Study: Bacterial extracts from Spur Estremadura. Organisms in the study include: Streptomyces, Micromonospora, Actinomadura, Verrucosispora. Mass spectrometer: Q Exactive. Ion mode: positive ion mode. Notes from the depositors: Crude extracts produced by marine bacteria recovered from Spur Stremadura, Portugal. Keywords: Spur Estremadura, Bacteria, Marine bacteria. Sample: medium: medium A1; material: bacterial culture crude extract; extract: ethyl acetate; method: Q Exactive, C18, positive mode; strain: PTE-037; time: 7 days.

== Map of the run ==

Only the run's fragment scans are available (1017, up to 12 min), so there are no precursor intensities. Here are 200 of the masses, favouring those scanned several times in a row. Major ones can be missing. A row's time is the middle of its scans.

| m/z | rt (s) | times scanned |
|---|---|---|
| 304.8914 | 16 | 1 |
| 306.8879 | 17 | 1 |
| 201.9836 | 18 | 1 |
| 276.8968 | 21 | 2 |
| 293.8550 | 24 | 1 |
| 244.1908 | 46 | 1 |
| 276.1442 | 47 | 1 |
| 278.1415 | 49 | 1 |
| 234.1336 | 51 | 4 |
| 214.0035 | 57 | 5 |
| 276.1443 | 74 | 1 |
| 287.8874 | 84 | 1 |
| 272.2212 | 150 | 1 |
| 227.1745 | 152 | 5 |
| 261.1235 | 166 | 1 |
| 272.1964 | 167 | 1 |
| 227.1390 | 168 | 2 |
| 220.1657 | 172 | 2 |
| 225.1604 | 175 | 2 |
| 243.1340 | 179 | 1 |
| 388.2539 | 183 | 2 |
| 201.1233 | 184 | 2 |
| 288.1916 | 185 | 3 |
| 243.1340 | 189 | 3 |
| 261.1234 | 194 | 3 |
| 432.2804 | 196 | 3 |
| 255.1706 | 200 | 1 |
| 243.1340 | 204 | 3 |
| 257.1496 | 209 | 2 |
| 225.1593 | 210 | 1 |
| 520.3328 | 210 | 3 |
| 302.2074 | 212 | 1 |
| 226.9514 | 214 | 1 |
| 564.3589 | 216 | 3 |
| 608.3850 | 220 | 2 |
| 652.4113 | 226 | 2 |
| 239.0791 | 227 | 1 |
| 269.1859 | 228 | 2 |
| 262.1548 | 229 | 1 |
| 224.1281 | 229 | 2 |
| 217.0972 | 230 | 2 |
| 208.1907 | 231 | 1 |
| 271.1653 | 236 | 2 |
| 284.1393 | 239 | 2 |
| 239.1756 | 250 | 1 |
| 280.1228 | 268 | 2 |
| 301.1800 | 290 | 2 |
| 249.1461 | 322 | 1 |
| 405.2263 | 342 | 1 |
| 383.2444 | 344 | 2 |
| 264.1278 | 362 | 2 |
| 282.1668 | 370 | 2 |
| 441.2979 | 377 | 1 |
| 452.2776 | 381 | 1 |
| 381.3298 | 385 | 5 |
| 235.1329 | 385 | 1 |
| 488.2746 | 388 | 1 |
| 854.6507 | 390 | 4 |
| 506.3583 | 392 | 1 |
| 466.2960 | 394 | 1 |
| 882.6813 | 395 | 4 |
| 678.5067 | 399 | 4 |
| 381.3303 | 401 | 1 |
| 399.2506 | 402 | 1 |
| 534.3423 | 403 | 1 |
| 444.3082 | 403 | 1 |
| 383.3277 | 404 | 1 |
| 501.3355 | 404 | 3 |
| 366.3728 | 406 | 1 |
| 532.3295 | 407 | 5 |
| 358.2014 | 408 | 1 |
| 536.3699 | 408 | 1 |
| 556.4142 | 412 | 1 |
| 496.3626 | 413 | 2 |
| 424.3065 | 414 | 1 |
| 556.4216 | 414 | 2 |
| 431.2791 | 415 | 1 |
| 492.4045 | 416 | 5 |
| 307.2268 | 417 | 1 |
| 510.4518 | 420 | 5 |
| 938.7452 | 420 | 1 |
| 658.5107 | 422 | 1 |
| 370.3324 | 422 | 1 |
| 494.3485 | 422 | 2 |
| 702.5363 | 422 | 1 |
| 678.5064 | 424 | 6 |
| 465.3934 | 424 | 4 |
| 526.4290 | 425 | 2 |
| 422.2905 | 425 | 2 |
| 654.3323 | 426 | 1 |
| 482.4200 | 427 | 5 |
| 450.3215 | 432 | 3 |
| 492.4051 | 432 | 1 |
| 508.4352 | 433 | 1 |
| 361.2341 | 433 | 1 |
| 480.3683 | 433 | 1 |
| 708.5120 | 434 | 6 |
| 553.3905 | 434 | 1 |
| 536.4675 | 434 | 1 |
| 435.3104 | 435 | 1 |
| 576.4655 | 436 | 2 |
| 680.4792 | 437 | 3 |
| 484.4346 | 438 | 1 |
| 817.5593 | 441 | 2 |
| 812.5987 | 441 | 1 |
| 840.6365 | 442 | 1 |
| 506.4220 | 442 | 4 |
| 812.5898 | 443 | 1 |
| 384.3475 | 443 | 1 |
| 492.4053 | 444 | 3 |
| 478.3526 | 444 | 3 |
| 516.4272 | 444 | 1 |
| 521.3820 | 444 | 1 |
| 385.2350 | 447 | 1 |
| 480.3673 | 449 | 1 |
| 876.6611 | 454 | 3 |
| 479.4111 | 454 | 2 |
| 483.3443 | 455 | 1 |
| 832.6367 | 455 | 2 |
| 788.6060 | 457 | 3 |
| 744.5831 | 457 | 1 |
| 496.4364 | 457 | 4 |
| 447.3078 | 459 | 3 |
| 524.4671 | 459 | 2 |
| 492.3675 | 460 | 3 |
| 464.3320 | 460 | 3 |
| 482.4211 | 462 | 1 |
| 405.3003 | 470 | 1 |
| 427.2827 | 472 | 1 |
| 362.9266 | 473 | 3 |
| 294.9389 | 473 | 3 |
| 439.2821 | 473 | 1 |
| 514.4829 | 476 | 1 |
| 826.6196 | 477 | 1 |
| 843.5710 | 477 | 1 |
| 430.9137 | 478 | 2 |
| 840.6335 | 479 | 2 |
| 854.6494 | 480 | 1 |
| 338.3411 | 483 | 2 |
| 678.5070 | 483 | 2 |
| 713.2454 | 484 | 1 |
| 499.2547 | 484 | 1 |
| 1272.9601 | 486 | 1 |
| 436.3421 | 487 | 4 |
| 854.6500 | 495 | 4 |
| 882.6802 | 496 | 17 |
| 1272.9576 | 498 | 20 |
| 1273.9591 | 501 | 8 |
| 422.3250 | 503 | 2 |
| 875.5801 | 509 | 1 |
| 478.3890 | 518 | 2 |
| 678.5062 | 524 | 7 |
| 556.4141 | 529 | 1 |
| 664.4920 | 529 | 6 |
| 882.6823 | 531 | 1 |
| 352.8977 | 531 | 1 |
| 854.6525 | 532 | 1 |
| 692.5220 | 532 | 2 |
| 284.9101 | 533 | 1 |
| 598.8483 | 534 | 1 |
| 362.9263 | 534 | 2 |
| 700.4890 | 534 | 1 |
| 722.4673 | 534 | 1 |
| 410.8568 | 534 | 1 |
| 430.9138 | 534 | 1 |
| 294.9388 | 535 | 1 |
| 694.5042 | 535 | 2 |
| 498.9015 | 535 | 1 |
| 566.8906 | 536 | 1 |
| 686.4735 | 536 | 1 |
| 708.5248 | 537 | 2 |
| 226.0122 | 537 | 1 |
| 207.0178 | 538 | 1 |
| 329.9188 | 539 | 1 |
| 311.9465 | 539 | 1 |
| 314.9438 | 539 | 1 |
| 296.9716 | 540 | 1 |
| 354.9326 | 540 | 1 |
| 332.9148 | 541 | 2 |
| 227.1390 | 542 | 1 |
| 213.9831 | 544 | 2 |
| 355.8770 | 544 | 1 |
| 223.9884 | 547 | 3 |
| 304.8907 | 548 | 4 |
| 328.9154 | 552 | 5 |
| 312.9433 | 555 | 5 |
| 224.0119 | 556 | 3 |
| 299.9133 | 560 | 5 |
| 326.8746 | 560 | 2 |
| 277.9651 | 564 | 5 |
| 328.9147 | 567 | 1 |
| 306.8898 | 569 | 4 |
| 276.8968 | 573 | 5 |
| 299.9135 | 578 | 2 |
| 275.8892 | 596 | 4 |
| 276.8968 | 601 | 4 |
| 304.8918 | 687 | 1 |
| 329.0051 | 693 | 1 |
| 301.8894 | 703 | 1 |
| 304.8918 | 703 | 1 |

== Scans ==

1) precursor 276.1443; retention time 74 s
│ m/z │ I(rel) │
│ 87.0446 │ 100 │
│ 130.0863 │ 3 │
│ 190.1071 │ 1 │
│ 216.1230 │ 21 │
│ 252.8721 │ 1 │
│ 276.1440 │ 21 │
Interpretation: Losses from the precursor: C2H4O2 to 216.1230. Fragment formulas: 216.1230 C10H18NO4+, 87.0446 C4H7O2+. Likely 2-[bis(2-acetyloxyethyl)amino]ethyl acetate, CC(=O)OCCN(CCOC(C)=O)CCOC(C)=O (C12H21NO6, [M+H]+). (p = 0.76). Class: Carboxylic acids and derivatives.
Ranked candidates for C12H21NO6 [M+H]+:
2-[bis(2-acetyloxyethyl)amino]ethyl acetate, CC(=O)OCCN(CCOC(C)=O)CCOC(C)=O, p=76%
other, p=24%

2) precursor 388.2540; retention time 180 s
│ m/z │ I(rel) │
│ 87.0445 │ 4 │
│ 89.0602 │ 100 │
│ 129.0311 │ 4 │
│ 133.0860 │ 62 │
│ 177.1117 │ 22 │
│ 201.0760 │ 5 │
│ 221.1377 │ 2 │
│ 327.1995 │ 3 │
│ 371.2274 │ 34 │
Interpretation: Best structure, with high confidence: Octaethylene glycol, OCCOCCOCCOCCOCCOCCOCCOCCO (C16H34O9, [M+NH4]+). (p = 0.91). Class: Organooxygen compounds.
Ranked candidates for C16H34O9 [M+NH4]+:
Octaethylene glycol, OCCOCCOCCOCCOCCOCCOCCOCCO, p=91%
other, p=9%

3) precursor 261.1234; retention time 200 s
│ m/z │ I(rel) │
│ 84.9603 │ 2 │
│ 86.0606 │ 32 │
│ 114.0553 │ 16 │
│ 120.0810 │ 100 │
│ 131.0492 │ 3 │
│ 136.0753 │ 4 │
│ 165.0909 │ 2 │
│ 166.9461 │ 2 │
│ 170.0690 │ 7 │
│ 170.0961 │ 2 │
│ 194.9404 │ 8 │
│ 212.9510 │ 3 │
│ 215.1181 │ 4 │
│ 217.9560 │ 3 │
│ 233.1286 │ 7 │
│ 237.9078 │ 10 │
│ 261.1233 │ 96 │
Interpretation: Tentative: cyclo(Phe-4-Hyp) (C14H16N2O3, [M+H]+), O=C1NC(Cc2ccccc2)C(=O)N2CC(O)CC12, or a close isomer. Alternative with the same formula: cyclo(-L-Phe-D-6-Hyp) (O=C1C(Cc2ccccc2)NC(=O)C2(O)CCCN12).

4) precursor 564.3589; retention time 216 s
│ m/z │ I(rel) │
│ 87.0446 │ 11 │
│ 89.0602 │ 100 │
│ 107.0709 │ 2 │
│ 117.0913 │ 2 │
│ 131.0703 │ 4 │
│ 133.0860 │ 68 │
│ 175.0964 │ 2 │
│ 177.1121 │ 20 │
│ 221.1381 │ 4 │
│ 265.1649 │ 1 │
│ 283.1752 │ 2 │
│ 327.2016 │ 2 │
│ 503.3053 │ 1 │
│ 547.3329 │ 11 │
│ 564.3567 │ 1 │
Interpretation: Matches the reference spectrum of dodecaethylene glycol. Formula C24H50O13, ion [M+NH4]+, structure OCCOCCOCCOCCOCCOCCOCCOCCOCCOCCOCCOCCO. A positional isomer or stereoisomer could give the same spectrum.

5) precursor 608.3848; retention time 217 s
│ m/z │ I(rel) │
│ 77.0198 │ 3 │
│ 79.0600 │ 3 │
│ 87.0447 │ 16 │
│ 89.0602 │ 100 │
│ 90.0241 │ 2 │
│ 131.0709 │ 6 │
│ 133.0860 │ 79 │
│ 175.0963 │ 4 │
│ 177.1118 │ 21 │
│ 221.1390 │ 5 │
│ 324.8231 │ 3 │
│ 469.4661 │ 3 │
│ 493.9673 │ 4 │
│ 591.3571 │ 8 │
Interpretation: Level 3: C26H54O14 | [M+NH4]+ | HO-PEG13-OH or isomer | OCCOCCOCCOCCOCCOCCOCCOCCOCCOCCOCCOCCOCCO

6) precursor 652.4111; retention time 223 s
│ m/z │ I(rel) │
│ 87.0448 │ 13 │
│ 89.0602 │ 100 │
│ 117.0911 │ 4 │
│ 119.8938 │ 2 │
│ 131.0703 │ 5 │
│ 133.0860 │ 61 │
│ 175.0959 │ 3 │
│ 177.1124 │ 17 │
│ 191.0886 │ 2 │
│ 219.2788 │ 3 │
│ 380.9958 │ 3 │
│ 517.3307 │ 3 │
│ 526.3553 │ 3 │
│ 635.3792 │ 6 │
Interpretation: Assigned ions: 177.1124 C8H17O4+, 133.0860 C6H13O3+, 89.0602 C4H9O2+. [M+NH4]+ of C28H58O15. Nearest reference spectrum HO-PEG14-OH, OCCOCCOCCOCCOCCOCCOCCOCCOCCOCCOCCOCCOCCOCCO; the fit is partial, so an isomer is as likely.

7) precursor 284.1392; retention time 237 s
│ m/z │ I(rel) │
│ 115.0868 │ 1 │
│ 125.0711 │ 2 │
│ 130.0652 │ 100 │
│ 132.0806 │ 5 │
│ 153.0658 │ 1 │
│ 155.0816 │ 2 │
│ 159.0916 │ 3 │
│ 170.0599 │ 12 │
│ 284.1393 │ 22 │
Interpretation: Diagnostic: 130.0652 indolylmethyl (quinolinium). Putatively cyclo(L-Trp-L-Pro) (C16H17N3O2, [M+H]+): O=C1NC(Cc2c[nH]c3ccccc23)C(=O)N2CCCC12. Compound class: Carboxylic acids and derivatives.

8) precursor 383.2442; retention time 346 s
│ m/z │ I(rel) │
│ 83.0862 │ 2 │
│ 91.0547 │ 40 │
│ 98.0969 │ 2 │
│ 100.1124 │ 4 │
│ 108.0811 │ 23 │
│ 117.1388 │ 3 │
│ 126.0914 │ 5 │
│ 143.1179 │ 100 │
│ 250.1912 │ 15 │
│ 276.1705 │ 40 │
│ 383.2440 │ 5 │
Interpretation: Assigned ions: 143.1179 C7H15N2O+, 91.0547 C7H7+. Likely 1-benzyl-3-[6-(benzylcarbamoylamino)hexyl]urea, O=C(NCCCCCCNC(=O)NCc1ccccc1)NCc1ccccc1 (C22H30N4O2, [M+H]+). (p = 0.74). Class: Benzene and substituted derivatives.
Ranked candidates for C22H30N4O2 [M+H]+:
1-benzyl-3-[6-(benzylcarbamoylamino)hexyl]urea, O=C(NCCCCCCNC(=O)NCc1ccccc1)NCc1ccccc1, p=74%
other, p=26%

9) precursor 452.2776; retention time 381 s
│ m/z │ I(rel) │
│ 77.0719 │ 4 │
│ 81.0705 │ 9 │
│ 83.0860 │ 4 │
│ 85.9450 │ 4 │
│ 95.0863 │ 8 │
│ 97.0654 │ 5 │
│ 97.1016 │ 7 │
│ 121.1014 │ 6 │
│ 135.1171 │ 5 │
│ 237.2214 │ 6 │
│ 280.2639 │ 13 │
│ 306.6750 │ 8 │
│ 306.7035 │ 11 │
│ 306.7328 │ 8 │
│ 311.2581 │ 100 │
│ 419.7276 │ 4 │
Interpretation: lysophosphatidylethanolamine; LPE 16:1; C21H42NO7P; [M+H]+. Double-bond position and branching are not determined.

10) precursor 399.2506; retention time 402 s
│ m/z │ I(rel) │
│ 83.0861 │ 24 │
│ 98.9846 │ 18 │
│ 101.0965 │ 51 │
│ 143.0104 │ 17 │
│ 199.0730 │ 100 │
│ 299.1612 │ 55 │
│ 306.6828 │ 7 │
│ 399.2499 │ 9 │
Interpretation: Fragment formulas: 199.0730 C6H16O5P+, 101.0965 C6H13O+, 98.9846 H4O4P+, 83.0861 C6H11+. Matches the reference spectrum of Tri(butoxyethyl)phosphate. Formula C18H39O7P, ion [M+H]+, structure CCCCOCCOP(=O)(OCCOCCCC)OCCOCCCC.

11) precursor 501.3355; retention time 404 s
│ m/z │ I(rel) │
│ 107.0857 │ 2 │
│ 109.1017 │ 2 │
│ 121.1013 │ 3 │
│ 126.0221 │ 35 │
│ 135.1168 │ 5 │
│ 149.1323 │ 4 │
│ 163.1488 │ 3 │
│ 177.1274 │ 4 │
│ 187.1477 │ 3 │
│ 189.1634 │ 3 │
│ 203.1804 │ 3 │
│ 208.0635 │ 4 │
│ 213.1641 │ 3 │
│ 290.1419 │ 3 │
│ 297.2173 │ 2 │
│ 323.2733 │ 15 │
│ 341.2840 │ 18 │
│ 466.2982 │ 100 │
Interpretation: Taurolithocholic acid, CC(CCC(=O)NCCS(=O)(=O)O)C1CCC2C3CCC4CC(O)CCC4(C)C3CCC12C or a close isomer (C26H45NO5S, [M+NH4]+). (p = 0.93). Class: Steroids and steroid derivatives.
Ranked candidates for C26H45NO5S [M+NH4]+:
Taurolithocholic acid, CC(CCC(=O)NCCS(=O)(=O)O)C1CCC2C3CCC4CC(O)CCC4(C)C3CCC12C, p=42%
CC(CCC(=O)NCCS(=O)(=O)O)C1CCC2C3CCC4CC(O)CCC4(C)C3CC(C)C12, p=3%
other, p=55%

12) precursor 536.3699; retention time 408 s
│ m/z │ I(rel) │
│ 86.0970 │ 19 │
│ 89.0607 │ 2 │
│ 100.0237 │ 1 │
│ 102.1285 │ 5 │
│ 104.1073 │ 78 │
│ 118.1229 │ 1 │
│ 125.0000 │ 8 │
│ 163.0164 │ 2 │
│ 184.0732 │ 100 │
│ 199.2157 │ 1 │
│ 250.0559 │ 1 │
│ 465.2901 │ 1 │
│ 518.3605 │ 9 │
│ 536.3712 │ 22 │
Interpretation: lysophosphatidylcholine; LPC 19:1; C27H54NO7P; [M+H]+.

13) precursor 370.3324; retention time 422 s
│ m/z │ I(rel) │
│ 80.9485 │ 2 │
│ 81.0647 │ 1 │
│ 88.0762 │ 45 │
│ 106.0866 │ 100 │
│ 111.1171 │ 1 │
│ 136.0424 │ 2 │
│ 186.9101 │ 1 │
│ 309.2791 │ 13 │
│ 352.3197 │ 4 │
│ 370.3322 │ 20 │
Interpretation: Likely the lipid FA 18:1 amide of diethanolamine (C22H43NO3, [M+H]+). (p = 0.77)

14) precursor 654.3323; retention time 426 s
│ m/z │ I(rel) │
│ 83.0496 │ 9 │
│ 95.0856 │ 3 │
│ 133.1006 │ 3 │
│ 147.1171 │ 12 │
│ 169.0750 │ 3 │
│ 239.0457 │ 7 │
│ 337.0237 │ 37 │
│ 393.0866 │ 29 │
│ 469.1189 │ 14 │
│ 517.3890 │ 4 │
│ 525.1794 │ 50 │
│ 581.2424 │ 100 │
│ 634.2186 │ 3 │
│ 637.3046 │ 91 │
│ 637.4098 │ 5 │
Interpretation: Assigned ions: 637.3046 C33H51O8P2+, 581.2424 C29H43O8P2+, 525.1794 C25H35O8P2+. Tentatively CC(C)(C)c1ccc(OP2(=O)OCC3(CO2)COP(=O)(Oc2ccc(C(C)(C)C)cc2C(C)(C)C)OC3)c(C(C)(C)C)c1 (C33H50O8P2, [M+NH4]+). (p = 0.66). Class: Organic phosphoric acids and derivatives.
Ranked candidates for C33H50O8P2 [M+NH4]+:
CC(C)(C)c1ccc(OP2(=O)OCC3(CO2)COP(=O)(Oc2ccc(C(C)(C)C)cc2C(C)(C)C)OC3)c(C(C)(C)C)c1, p=66%
other, p=34%

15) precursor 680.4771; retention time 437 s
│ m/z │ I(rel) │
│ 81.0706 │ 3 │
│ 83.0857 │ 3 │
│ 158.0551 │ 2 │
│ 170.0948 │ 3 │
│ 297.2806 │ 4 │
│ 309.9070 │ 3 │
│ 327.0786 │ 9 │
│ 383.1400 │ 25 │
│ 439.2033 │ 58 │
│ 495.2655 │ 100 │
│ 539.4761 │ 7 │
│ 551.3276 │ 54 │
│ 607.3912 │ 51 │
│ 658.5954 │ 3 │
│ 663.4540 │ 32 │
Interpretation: Likely Tris(2,4-di-tert-butylphenyl)phosphate, CC(C)(C)c1ccc(OP(=O)(Oc2ccc(C(C)(C)C)cc2C(C)(C)C)Oc2ccc(C(C)(C)C)cc2C(C)(C)C)c(C(C)(C)C)c1 (C42H63O4P, [M+NH4]+). (p = 0.75).
Ranked candidates for C42H63O4P [M+NH4]+:
Tris(2,4-di-tert-butylphenyl)phosphate, CC(C)(C)c1ccc(OP(=O)(Oc2ccc(C(C)(C)C)cc2C(C)(C)C)Oc2ccc(C(C)(C)C)cc2C(C)(C)C)c(C(C)(C)C)c1, p=75%
other, p=25%

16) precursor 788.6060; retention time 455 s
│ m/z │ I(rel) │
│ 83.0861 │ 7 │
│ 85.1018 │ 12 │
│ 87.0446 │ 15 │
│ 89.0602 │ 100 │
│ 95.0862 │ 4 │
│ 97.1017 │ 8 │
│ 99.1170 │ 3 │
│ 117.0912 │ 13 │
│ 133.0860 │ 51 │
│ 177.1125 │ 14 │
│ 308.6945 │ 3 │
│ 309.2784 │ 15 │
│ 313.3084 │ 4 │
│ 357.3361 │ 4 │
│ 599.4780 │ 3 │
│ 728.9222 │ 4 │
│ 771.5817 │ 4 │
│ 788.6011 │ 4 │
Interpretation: Fragments: 309.2784 C20H37O2+, 133.0860 C6H13O3+, 89.0602 C4H9O2+. [M+NH4]+ of C40H82O13; a weak lead is CCCCCCCCCCCCCCCCOCCOCCOCCOCCOCCOCCOCCOCCOCCOCCOCCOCCO or something close to it. (p = 0.52). Class: Organooxygen compounds.
Ranked candidates for C40H82O13 [M+NH4]+:
CCCCCCCCCCCCCCCCOCCOCCOCCOCCOCCOCCOCCOCCOCCOCCOCCOCCO, p=38%
CCCCCCCCC(CCCCCC)COCCOCCOCCOCCOCCOCCOCCOCCOCCOCCOCCOCCO, p=5%
CCCCCCCCCCCCC(CC)COCCOCCOCCOCCOCCOCCOCCOCCOCCOCCOCCOCCO, p=4%
other, p=53%

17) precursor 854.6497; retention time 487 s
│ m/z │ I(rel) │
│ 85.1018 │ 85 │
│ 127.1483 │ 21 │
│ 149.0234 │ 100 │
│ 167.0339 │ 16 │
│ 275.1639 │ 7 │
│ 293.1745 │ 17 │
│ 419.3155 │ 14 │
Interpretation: [2M+NH4]+ of C26H42O4; a weak lead is Diisononyl phthalate, CC(C)CCCCCCOC(=O)c1ccccc1C(=O)OCCCCCCC(C)C or something close to it. (p = 0.69) Class: Benzene and substituted derivatives. This ion alone may not settle the call.

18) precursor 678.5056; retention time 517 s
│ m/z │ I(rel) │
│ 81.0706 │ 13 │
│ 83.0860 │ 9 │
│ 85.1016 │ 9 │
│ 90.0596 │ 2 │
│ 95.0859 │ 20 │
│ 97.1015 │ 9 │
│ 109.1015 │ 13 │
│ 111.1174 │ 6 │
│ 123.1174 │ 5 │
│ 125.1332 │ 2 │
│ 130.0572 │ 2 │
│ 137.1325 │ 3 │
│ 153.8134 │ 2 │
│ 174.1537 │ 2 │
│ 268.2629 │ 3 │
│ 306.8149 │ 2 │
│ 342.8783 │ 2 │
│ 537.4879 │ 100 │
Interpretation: Fragments are those of a phosphatidylethanolamine. Mass fits PE 31:0, C36H72NO8P, as [M+H]+. Sum composition; the individual chains are not resolved.

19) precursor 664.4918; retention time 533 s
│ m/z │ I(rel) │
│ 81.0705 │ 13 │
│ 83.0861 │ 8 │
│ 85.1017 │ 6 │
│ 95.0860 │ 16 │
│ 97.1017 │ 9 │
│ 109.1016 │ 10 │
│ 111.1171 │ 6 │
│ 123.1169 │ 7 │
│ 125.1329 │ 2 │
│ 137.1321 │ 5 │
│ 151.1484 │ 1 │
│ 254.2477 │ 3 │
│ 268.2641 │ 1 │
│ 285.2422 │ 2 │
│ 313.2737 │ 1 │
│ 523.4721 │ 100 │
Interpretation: Level 3: PE 30:0 | C35H70NO8P | [M+H]+. Sum composition; the individual chains are not resolved.

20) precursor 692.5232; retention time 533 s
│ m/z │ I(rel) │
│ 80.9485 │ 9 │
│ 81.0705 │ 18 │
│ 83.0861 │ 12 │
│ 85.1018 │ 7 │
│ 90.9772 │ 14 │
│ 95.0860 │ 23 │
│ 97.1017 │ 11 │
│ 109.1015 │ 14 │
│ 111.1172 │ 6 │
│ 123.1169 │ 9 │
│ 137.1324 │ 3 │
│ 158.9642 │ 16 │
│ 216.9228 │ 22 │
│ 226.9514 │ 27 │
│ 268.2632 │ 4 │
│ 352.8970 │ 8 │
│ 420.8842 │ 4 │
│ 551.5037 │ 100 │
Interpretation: PE 32:0, C37H74NO8P, [M+H]+; phosphatidylethanolamine by its class-specific fragments.

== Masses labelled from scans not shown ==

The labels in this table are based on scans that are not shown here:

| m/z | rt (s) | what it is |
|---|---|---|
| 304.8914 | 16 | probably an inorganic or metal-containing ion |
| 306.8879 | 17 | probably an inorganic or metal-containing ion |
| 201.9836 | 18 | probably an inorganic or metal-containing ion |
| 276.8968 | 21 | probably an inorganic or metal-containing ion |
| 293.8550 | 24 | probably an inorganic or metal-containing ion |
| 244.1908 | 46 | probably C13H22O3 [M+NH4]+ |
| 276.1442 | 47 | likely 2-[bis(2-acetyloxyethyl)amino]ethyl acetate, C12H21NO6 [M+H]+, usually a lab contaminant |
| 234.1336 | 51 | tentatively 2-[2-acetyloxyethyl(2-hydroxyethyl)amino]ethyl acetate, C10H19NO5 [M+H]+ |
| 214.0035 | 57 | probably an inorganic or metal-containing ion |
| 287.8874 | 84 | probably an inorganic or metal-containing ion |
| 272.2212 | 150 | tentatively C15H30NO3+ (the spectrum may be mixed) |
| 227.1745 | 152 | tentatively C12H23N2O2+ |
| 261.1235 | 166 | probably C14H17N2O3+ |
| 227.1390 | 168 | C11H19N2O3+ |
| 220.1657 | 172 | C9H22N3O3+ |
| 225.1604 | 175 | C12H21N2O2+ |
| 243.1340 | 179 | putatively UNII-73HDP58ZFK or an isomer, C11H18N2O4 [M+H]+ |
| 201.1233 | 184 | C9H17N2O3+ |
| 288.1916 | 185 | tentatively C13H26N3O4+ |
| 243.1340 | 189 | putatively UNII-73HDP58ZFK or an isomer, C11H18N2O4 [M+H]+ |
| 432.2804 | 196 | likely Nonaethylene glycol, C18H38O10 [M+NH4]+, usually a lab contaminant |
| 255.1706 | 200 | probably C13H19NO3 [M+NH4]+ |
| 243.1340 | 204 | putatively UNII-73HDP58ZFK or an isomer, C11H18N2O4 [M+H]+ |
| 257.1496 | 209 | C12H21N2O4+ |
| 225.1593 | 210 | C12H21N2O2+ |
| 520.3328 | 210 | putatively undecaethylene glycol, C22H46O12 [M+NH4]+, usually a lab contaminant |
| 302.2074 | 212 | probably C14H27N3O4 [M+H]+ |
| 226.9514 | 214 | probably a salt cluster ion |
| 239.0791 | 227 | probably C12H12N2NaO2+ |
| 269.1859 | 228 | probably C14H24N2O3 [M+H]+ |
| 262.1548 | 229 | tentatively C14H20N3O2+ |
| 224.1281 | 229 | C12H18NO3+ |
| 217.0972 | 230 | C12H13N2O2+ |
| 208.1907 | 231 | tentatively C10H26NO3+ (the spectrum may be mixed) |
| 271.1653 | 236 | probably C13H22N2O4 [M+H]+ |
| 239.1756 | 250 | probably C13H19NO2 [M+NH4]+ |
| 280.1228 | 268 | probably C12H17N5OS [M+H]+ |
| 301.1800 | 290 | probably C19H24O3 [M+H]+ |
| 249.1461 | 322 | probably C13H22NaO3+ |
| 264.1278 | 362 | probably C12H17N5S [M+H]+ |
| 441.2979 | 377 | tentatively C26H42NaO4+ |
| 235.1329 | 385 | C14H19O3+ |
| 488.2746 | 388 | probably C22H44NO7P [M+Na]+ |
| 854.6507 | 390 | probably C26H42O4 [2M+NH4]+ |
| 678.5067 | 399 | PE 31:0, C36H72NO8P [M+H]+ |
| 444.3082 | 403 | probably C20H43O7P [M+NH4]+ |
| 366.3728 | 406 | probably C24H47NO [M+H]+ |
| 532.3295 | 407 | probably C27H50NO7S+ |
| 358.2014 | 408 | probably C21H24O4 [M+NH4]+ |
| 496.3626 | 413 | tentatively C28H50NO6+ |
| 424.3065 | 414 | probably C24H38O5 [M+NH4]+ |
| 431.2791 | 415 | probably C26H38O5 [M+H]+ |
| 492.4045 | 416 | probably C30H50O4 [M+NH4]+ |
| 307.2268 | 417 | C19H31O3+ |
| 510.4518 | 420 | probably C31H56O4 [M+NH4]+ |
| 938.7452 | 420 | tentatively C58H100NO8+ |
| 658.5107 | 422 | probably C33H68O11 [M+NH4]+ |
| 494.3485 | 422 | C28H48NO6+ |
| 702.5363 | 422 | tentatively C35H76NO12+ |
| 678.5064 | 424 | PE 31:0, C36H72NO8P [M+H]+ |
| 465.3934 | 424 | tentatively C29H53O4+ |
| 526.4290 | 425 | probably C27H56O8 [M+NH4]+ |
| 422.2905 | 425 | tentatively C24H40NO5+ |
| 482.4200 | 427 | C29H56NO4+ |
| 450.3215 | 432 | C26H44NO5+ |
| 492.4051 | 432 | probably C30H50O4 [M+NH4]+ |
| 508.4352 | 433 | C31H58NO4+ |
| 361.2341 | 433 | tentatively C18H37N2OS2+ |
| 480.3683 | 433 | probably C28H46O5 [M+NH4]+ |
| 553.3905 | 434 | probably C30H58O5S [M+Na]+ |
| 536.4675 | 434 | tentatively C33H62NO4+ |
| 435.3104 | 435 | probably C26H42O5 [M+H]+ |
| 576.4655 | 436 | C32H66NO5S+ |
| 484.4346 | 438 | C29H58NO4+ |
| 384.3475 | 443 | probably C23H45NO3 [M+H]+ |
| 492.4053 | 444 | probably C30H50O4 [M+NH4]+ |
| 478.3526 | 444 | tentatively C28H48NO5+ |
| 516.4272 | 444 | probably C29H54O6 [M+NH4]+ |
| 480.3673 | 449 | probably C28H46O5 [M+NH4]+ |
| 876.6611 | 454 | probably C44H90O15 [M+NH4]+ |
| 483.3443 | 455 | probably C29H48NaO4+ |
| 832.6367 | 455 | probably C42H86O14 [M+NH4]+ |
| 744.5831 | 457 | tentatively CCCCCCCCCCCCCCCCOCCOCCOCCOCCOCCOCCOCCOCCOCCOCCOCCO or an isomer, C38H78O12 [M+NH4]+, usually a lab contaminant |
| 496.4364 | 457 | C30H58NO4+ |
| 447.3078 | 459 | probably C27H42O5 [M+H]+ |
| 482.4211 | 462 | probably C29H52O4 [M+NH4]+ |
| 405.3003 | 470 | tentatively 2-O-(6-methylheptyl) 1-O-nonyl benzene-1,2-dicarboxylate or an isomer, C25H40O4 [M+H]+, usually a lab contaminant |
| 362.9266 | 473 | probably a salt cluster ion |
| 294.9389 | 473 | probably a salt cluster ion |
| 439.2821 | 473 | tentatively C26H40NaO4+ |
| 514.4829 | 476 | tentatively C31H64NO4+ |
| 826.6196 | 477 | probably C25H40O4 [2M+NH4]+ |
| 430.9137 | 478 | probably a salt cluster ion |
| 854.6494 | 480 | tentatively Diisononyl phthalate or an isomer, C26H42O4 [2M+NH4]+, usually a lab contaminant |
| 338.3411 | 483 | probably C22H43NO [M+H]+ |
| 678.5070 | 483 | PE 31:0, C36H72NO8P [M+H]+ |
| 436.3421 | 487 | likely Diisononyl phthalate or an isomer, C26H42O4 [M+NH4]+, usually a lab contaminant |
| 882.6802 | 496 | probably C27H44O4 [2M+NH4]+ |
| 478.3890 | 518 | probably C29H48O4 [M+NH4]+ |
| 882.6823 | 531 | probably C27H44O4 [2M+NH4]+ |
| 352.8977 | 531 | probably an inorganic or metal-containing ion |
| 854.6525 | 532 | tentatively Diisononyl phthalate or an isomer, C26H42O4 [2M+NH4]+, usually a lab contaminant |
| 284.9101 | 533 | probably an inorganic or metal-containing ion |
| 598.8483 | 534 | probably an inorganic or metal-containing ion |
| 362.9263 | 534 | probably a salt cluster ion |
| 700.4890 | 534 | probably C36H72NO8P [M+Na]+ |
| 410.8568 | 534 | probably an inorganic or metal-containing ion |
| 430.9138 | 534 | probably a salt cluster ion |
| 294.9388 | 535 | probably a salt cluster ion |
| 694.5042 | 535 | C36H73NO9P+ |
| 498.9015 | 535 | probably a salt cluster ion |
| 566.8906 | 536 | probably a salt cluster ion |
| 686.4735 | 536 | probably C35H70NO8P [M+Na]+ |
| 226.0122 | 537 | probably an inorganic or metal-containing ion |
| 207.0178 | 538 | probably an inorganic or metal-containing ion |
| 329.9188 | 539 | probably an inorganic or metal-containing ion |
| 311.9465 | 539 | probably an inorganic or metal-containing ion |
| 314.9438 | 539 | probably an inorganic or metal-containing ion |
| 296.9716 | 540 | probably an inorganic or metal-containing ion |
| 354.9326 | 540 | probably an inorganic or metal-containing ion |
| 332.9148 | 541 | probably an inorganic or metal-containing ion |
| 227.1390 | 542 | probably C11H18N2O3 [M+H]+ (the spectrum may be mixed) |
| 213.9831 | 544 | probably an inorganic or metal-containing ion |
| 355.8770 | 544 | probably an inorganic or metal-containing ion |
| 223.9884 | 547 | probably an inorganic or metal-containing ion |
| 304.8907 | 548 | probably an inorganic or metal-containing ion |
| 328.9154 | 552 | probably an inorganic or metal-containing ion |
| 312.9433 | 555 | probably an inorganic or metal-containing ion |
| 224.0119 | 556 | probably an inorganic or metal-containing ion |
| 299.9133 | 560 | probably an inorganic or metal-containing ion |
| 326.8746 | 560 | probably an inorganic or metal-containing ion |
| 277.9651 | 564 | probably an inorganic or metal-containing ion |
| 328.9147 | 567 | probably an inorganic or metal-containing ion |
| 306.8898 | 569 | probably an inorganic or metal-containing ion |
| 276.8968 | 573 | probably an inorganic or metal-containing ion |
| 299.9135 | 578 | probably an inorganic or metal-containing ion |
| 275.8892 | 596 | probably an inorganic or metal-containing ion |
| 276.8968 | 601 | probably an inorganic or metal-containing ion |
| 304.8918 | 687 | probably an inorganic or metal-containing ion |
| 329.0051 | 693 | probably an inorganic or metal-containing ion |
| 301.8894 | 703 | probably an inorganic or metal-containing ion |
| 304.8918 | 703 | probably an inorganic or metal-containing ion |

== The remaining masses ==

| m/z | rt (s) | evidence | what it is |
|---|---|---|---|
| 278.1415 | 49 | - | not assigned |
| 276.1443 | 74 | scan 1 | likely 2-[bis(2-acetyloxyethyl)amino]ethyl acetate, C12H21NO6 [M+H]+, usually a lab contaminant |
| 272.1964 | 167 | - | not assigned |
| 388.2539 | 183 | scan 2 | Octaethylene glycol, C16H34O9 [M+NH4]+, usually a lab contaminant |
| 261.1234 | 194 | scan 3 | tentatively cyclo(Phe-4-Hyp) or an isomer, C14H16N2O3 [M+H]+ |
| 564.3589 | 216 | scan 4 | putatively dodecaethylene glycol, C24H50O13 [M+NH4]+, usually a lab contaminant |
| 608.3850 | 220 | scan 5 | tentatively HO-PEG13-OH or an isomer, C26H54O14 [M+NH4]+, usually a lab contaminant |
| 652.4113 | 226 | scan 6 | tentatively HO-PEG14-OH or an isomer, C28H58O15 [M+NH4]+, usually a lab contaminant |
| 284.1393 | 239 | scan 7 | putatively cyclo(L-Trp-L-Pro), C16H17N3O2 [M+H]+ |
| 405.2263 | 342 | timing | probably [M+Na]+ of the molecule that gives 383.2444 (C22H30N4O2), usually a lab contaminant |
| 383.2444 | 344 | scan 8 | likely 1-benzyl-3-[6-(benzylcarbamoylamino)hexyl]urea, C22H30N4O2 [M+H]+, usually a lab contaminant |
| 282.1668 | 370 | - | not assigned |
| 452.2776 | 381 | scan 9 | LPE 16:1, C21H42NO7P [M+H]+ |
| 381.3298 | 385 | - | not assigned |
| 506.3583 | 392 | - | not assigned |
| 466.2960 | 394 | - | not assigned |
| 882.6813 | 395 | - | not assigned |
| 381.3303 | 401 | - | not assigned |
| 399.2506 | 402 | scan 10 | putatively Tri(butoxyethyl)phosphate, C18H39O7P [M+H]+, usually a lab contaminant |
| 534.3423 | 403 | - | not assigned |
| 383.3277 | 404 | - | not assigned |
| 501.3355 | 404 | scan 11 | Taurolithocholic acid or an isomer, C26H45NO5S [M+NH4]+ |
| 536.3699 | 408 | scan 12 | LPC 19:1, C27H54NO7P [M+H]+ |
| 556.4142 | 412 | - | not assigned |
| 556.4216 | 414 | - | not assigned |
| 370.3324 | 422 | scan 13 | likely FA 18:1 amide of diethanolamine, C22H43NO3 [M+H]+, usually a lab contaminant |
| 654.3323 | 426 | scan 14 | tentatively CC(C)(C)c1ccc(OP2(=O)OCC3(CO2)COP(=O)(Oc2ccc(C(C)(C)C)cc2C(C)(C)C)OC3)c(C(C)(C)C)c1, C33H50O8P2 [M+NH4]+, usually a lab contaminant |
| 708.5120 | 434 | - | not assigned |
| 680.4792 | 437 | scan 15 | likely Tris(2,4-di-tert-butylphenyl)phosphate, C42H63O4P [M+NH4]+, usually a lab contaminant |
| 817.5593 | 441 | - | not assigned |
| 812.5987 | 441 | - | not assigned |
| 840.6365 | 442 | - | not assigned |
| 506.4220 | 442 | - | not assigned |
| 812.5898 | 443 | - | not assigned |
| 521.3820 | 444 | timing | probably [M+Na]+ of the molecule that gives 516.4272 (C29H54O6) |
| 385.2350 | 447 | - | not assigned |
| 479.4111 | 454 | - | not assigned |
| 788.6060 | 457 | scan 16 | tentatively CCCCCCCCCCCCCCCCOCCOCCOCCOCCOCCOCCOCCOCCOCCOCCOCCOCCO or an isomer, C40H82O13 [M+NH4]+, usually a lab contaminant |
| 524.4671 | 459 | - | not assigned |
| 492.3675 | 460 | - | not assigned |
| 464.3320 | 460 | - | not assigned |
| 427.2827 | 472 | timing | probably [M+Na]+ of the molecule that gives 405.3003 (C25H40O4), usually a lab contaminant |
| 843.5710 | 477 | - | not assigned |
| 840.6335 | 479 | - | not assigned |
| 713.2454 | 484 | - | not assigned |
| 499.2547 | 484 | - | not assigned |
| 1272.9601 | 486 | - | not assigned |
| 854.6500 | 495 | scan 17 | tentatively Diisononyl phthalate or an isomer, C26H42O4 [2M+NH4]+, usually a lab contaminant |
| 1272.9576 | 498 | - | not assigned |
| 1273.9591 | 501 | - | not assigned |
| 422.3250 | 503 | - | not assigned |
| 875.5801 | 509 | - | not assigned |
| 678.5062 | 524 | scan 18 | PE 31:0, C36H72NO8P [M+H]+ |
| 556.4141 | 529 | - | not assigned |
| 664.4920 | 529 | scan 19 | PE 30:0, C35H70NO8P [M+H]+ |
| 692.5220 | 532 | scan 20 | PE 32:0, C37H74NO8P [M+H]+ |
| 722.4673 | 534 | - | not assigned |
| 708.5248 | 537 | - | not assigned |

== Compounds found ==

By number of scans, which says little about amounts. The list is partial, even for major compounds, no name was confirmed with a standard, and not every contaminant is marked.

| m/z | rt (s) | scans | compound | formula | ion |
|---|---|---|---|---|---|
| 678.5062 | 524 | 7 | PE 31:0 | C36H72NO8P | [M+H]+ |
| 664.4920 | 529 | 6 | PE 30:0 | C35H70NO8P | [M+H]+ |
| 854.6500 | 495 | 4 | tentatively Diisononyl phthalate or an isomer, usually a lab contaminant | C26H42O4 | [2M+NH4]+ |
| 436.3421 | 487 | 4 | likely Diisononyl phthalate or an isomer, usually a lab contaminant | C26H42O4 | [M+NH4]+ |
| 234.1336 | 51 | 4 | tentatively 2-[2-acetyloxyethyl(2-hydroxyethyl)amino]ethyl acetate | C10H19NO5 | [M+H]+ |
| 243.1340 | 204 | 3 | putatively UNII-73HDP58ZFK or an isomer | C11H18N2O4 | [M+H]+ |
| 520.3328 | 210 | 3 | putatively undecaethylene glycol, usually a lab contaminant | C22H46O12 | [M+NH4]+ |
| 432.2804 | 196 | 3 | likely Nonaethylene glycol, usually a lab contaminant | C18H38O10 | [M+NH4]+ |
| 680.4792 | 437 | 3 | likely Tris(2,4-di-tert-butylphenyl)phosphate, usually a lab contaminant | C42H63O4P | [M+NH4]+ |
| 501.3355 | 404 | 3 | Taurolithocholic acid or an isomer | C26H45NO5S | [M+NH4]+ |
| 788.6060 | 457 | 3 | tentatively CCCCCCCCCCCCCCCCOCCOCCOCCOCCOCCOCCOCCOCCOCCOCCOCCOCCO or an isomer, usually a lab contaminant | C40H82O13 | [M+NH4]+ |
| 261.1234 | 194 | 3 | tentatively cyclo(Phe-4-Hyp) or an isomer | C14H16N2O3 | [M+H]+ |
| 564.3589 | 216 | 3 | putatively dodecaethylene glycol, usually a lab contaminant | C24H50O13 | [M+NH4]+ |
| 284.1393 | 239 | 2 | putatively cyclo(L-Trp-L-Pro) | C16H17N3O2 | [M+H]+ |
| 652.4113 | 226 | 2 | tentatively HO-PEG14-OH or an isomer, usually a lab contaminant | C28H58O15 | [M+NH4]+ |
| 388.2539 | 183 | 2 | Octaethylene glycol, usually a lab contaminant | C16H34O9 | [M+NH4]+ |
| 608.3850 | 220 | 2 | tentatively HO-PEG13-OH or an isomer, usually a lab contaminant | C26H54O14 | [M+NH4]+ |
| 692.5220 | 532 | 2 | PE 32:0 | C37H74NO8P | [M+H]+ |
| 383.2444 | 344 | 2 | likely 1-benzyl-3-[6-(benzylcarbamoylamino)hexyl]urea, usually a lab contaminant | C22H30N4O2 | [M+H]+ |
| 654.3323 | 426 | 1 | tentatively CC(C)(C)c1ccc(OP2(=O)OCC3(CO2)COP(=O)(Oc2ccc(C(C)(C)C)cc2C(C)(C)C)OC3)c(C(C)(C)C)c1, usually a lab contaminant | C33H50O8P2 | [M+NH4]+ |
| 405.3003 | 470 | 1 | tentatively 2-O-(6-methylheptyl) 1-O-nonyl benzene-1,2-dicarboxylate or an isomer, usually a lab contaminant | C25H40O4 | [M+H]+ |
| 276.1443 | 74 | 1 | likely 2-[bis(2-acetyloxyethyl)amino]ethyl acetate, usually a lab contaminant | C12H21NO6 | [M+H]+ |
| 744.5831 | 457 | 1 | tentatively CCCCCCCCCCCCCCCCOCCOCCOCCOCCOCCOCCOCCOCCOCCOCCOCCO or an isomer, usually a lab contaminant | C38H78O12 | [M+NH4]+ |
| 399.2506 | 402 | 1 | putatively Tri(butoxyethyl)phosphate, usually a lab contaminant | C18H39O7P | [M+H]+ |
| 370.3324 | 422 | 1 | likely FA 18:1 amide of diethanolamine, usually a lab contaminant | C22H43NO3 | [M+H]+ |
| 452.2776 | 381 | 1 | LPE 16:1 | C21H42NO7P | [M+H]+ |
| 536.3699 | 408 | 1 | LPC 19:1 | C27H54NO7P | [M+H]+ |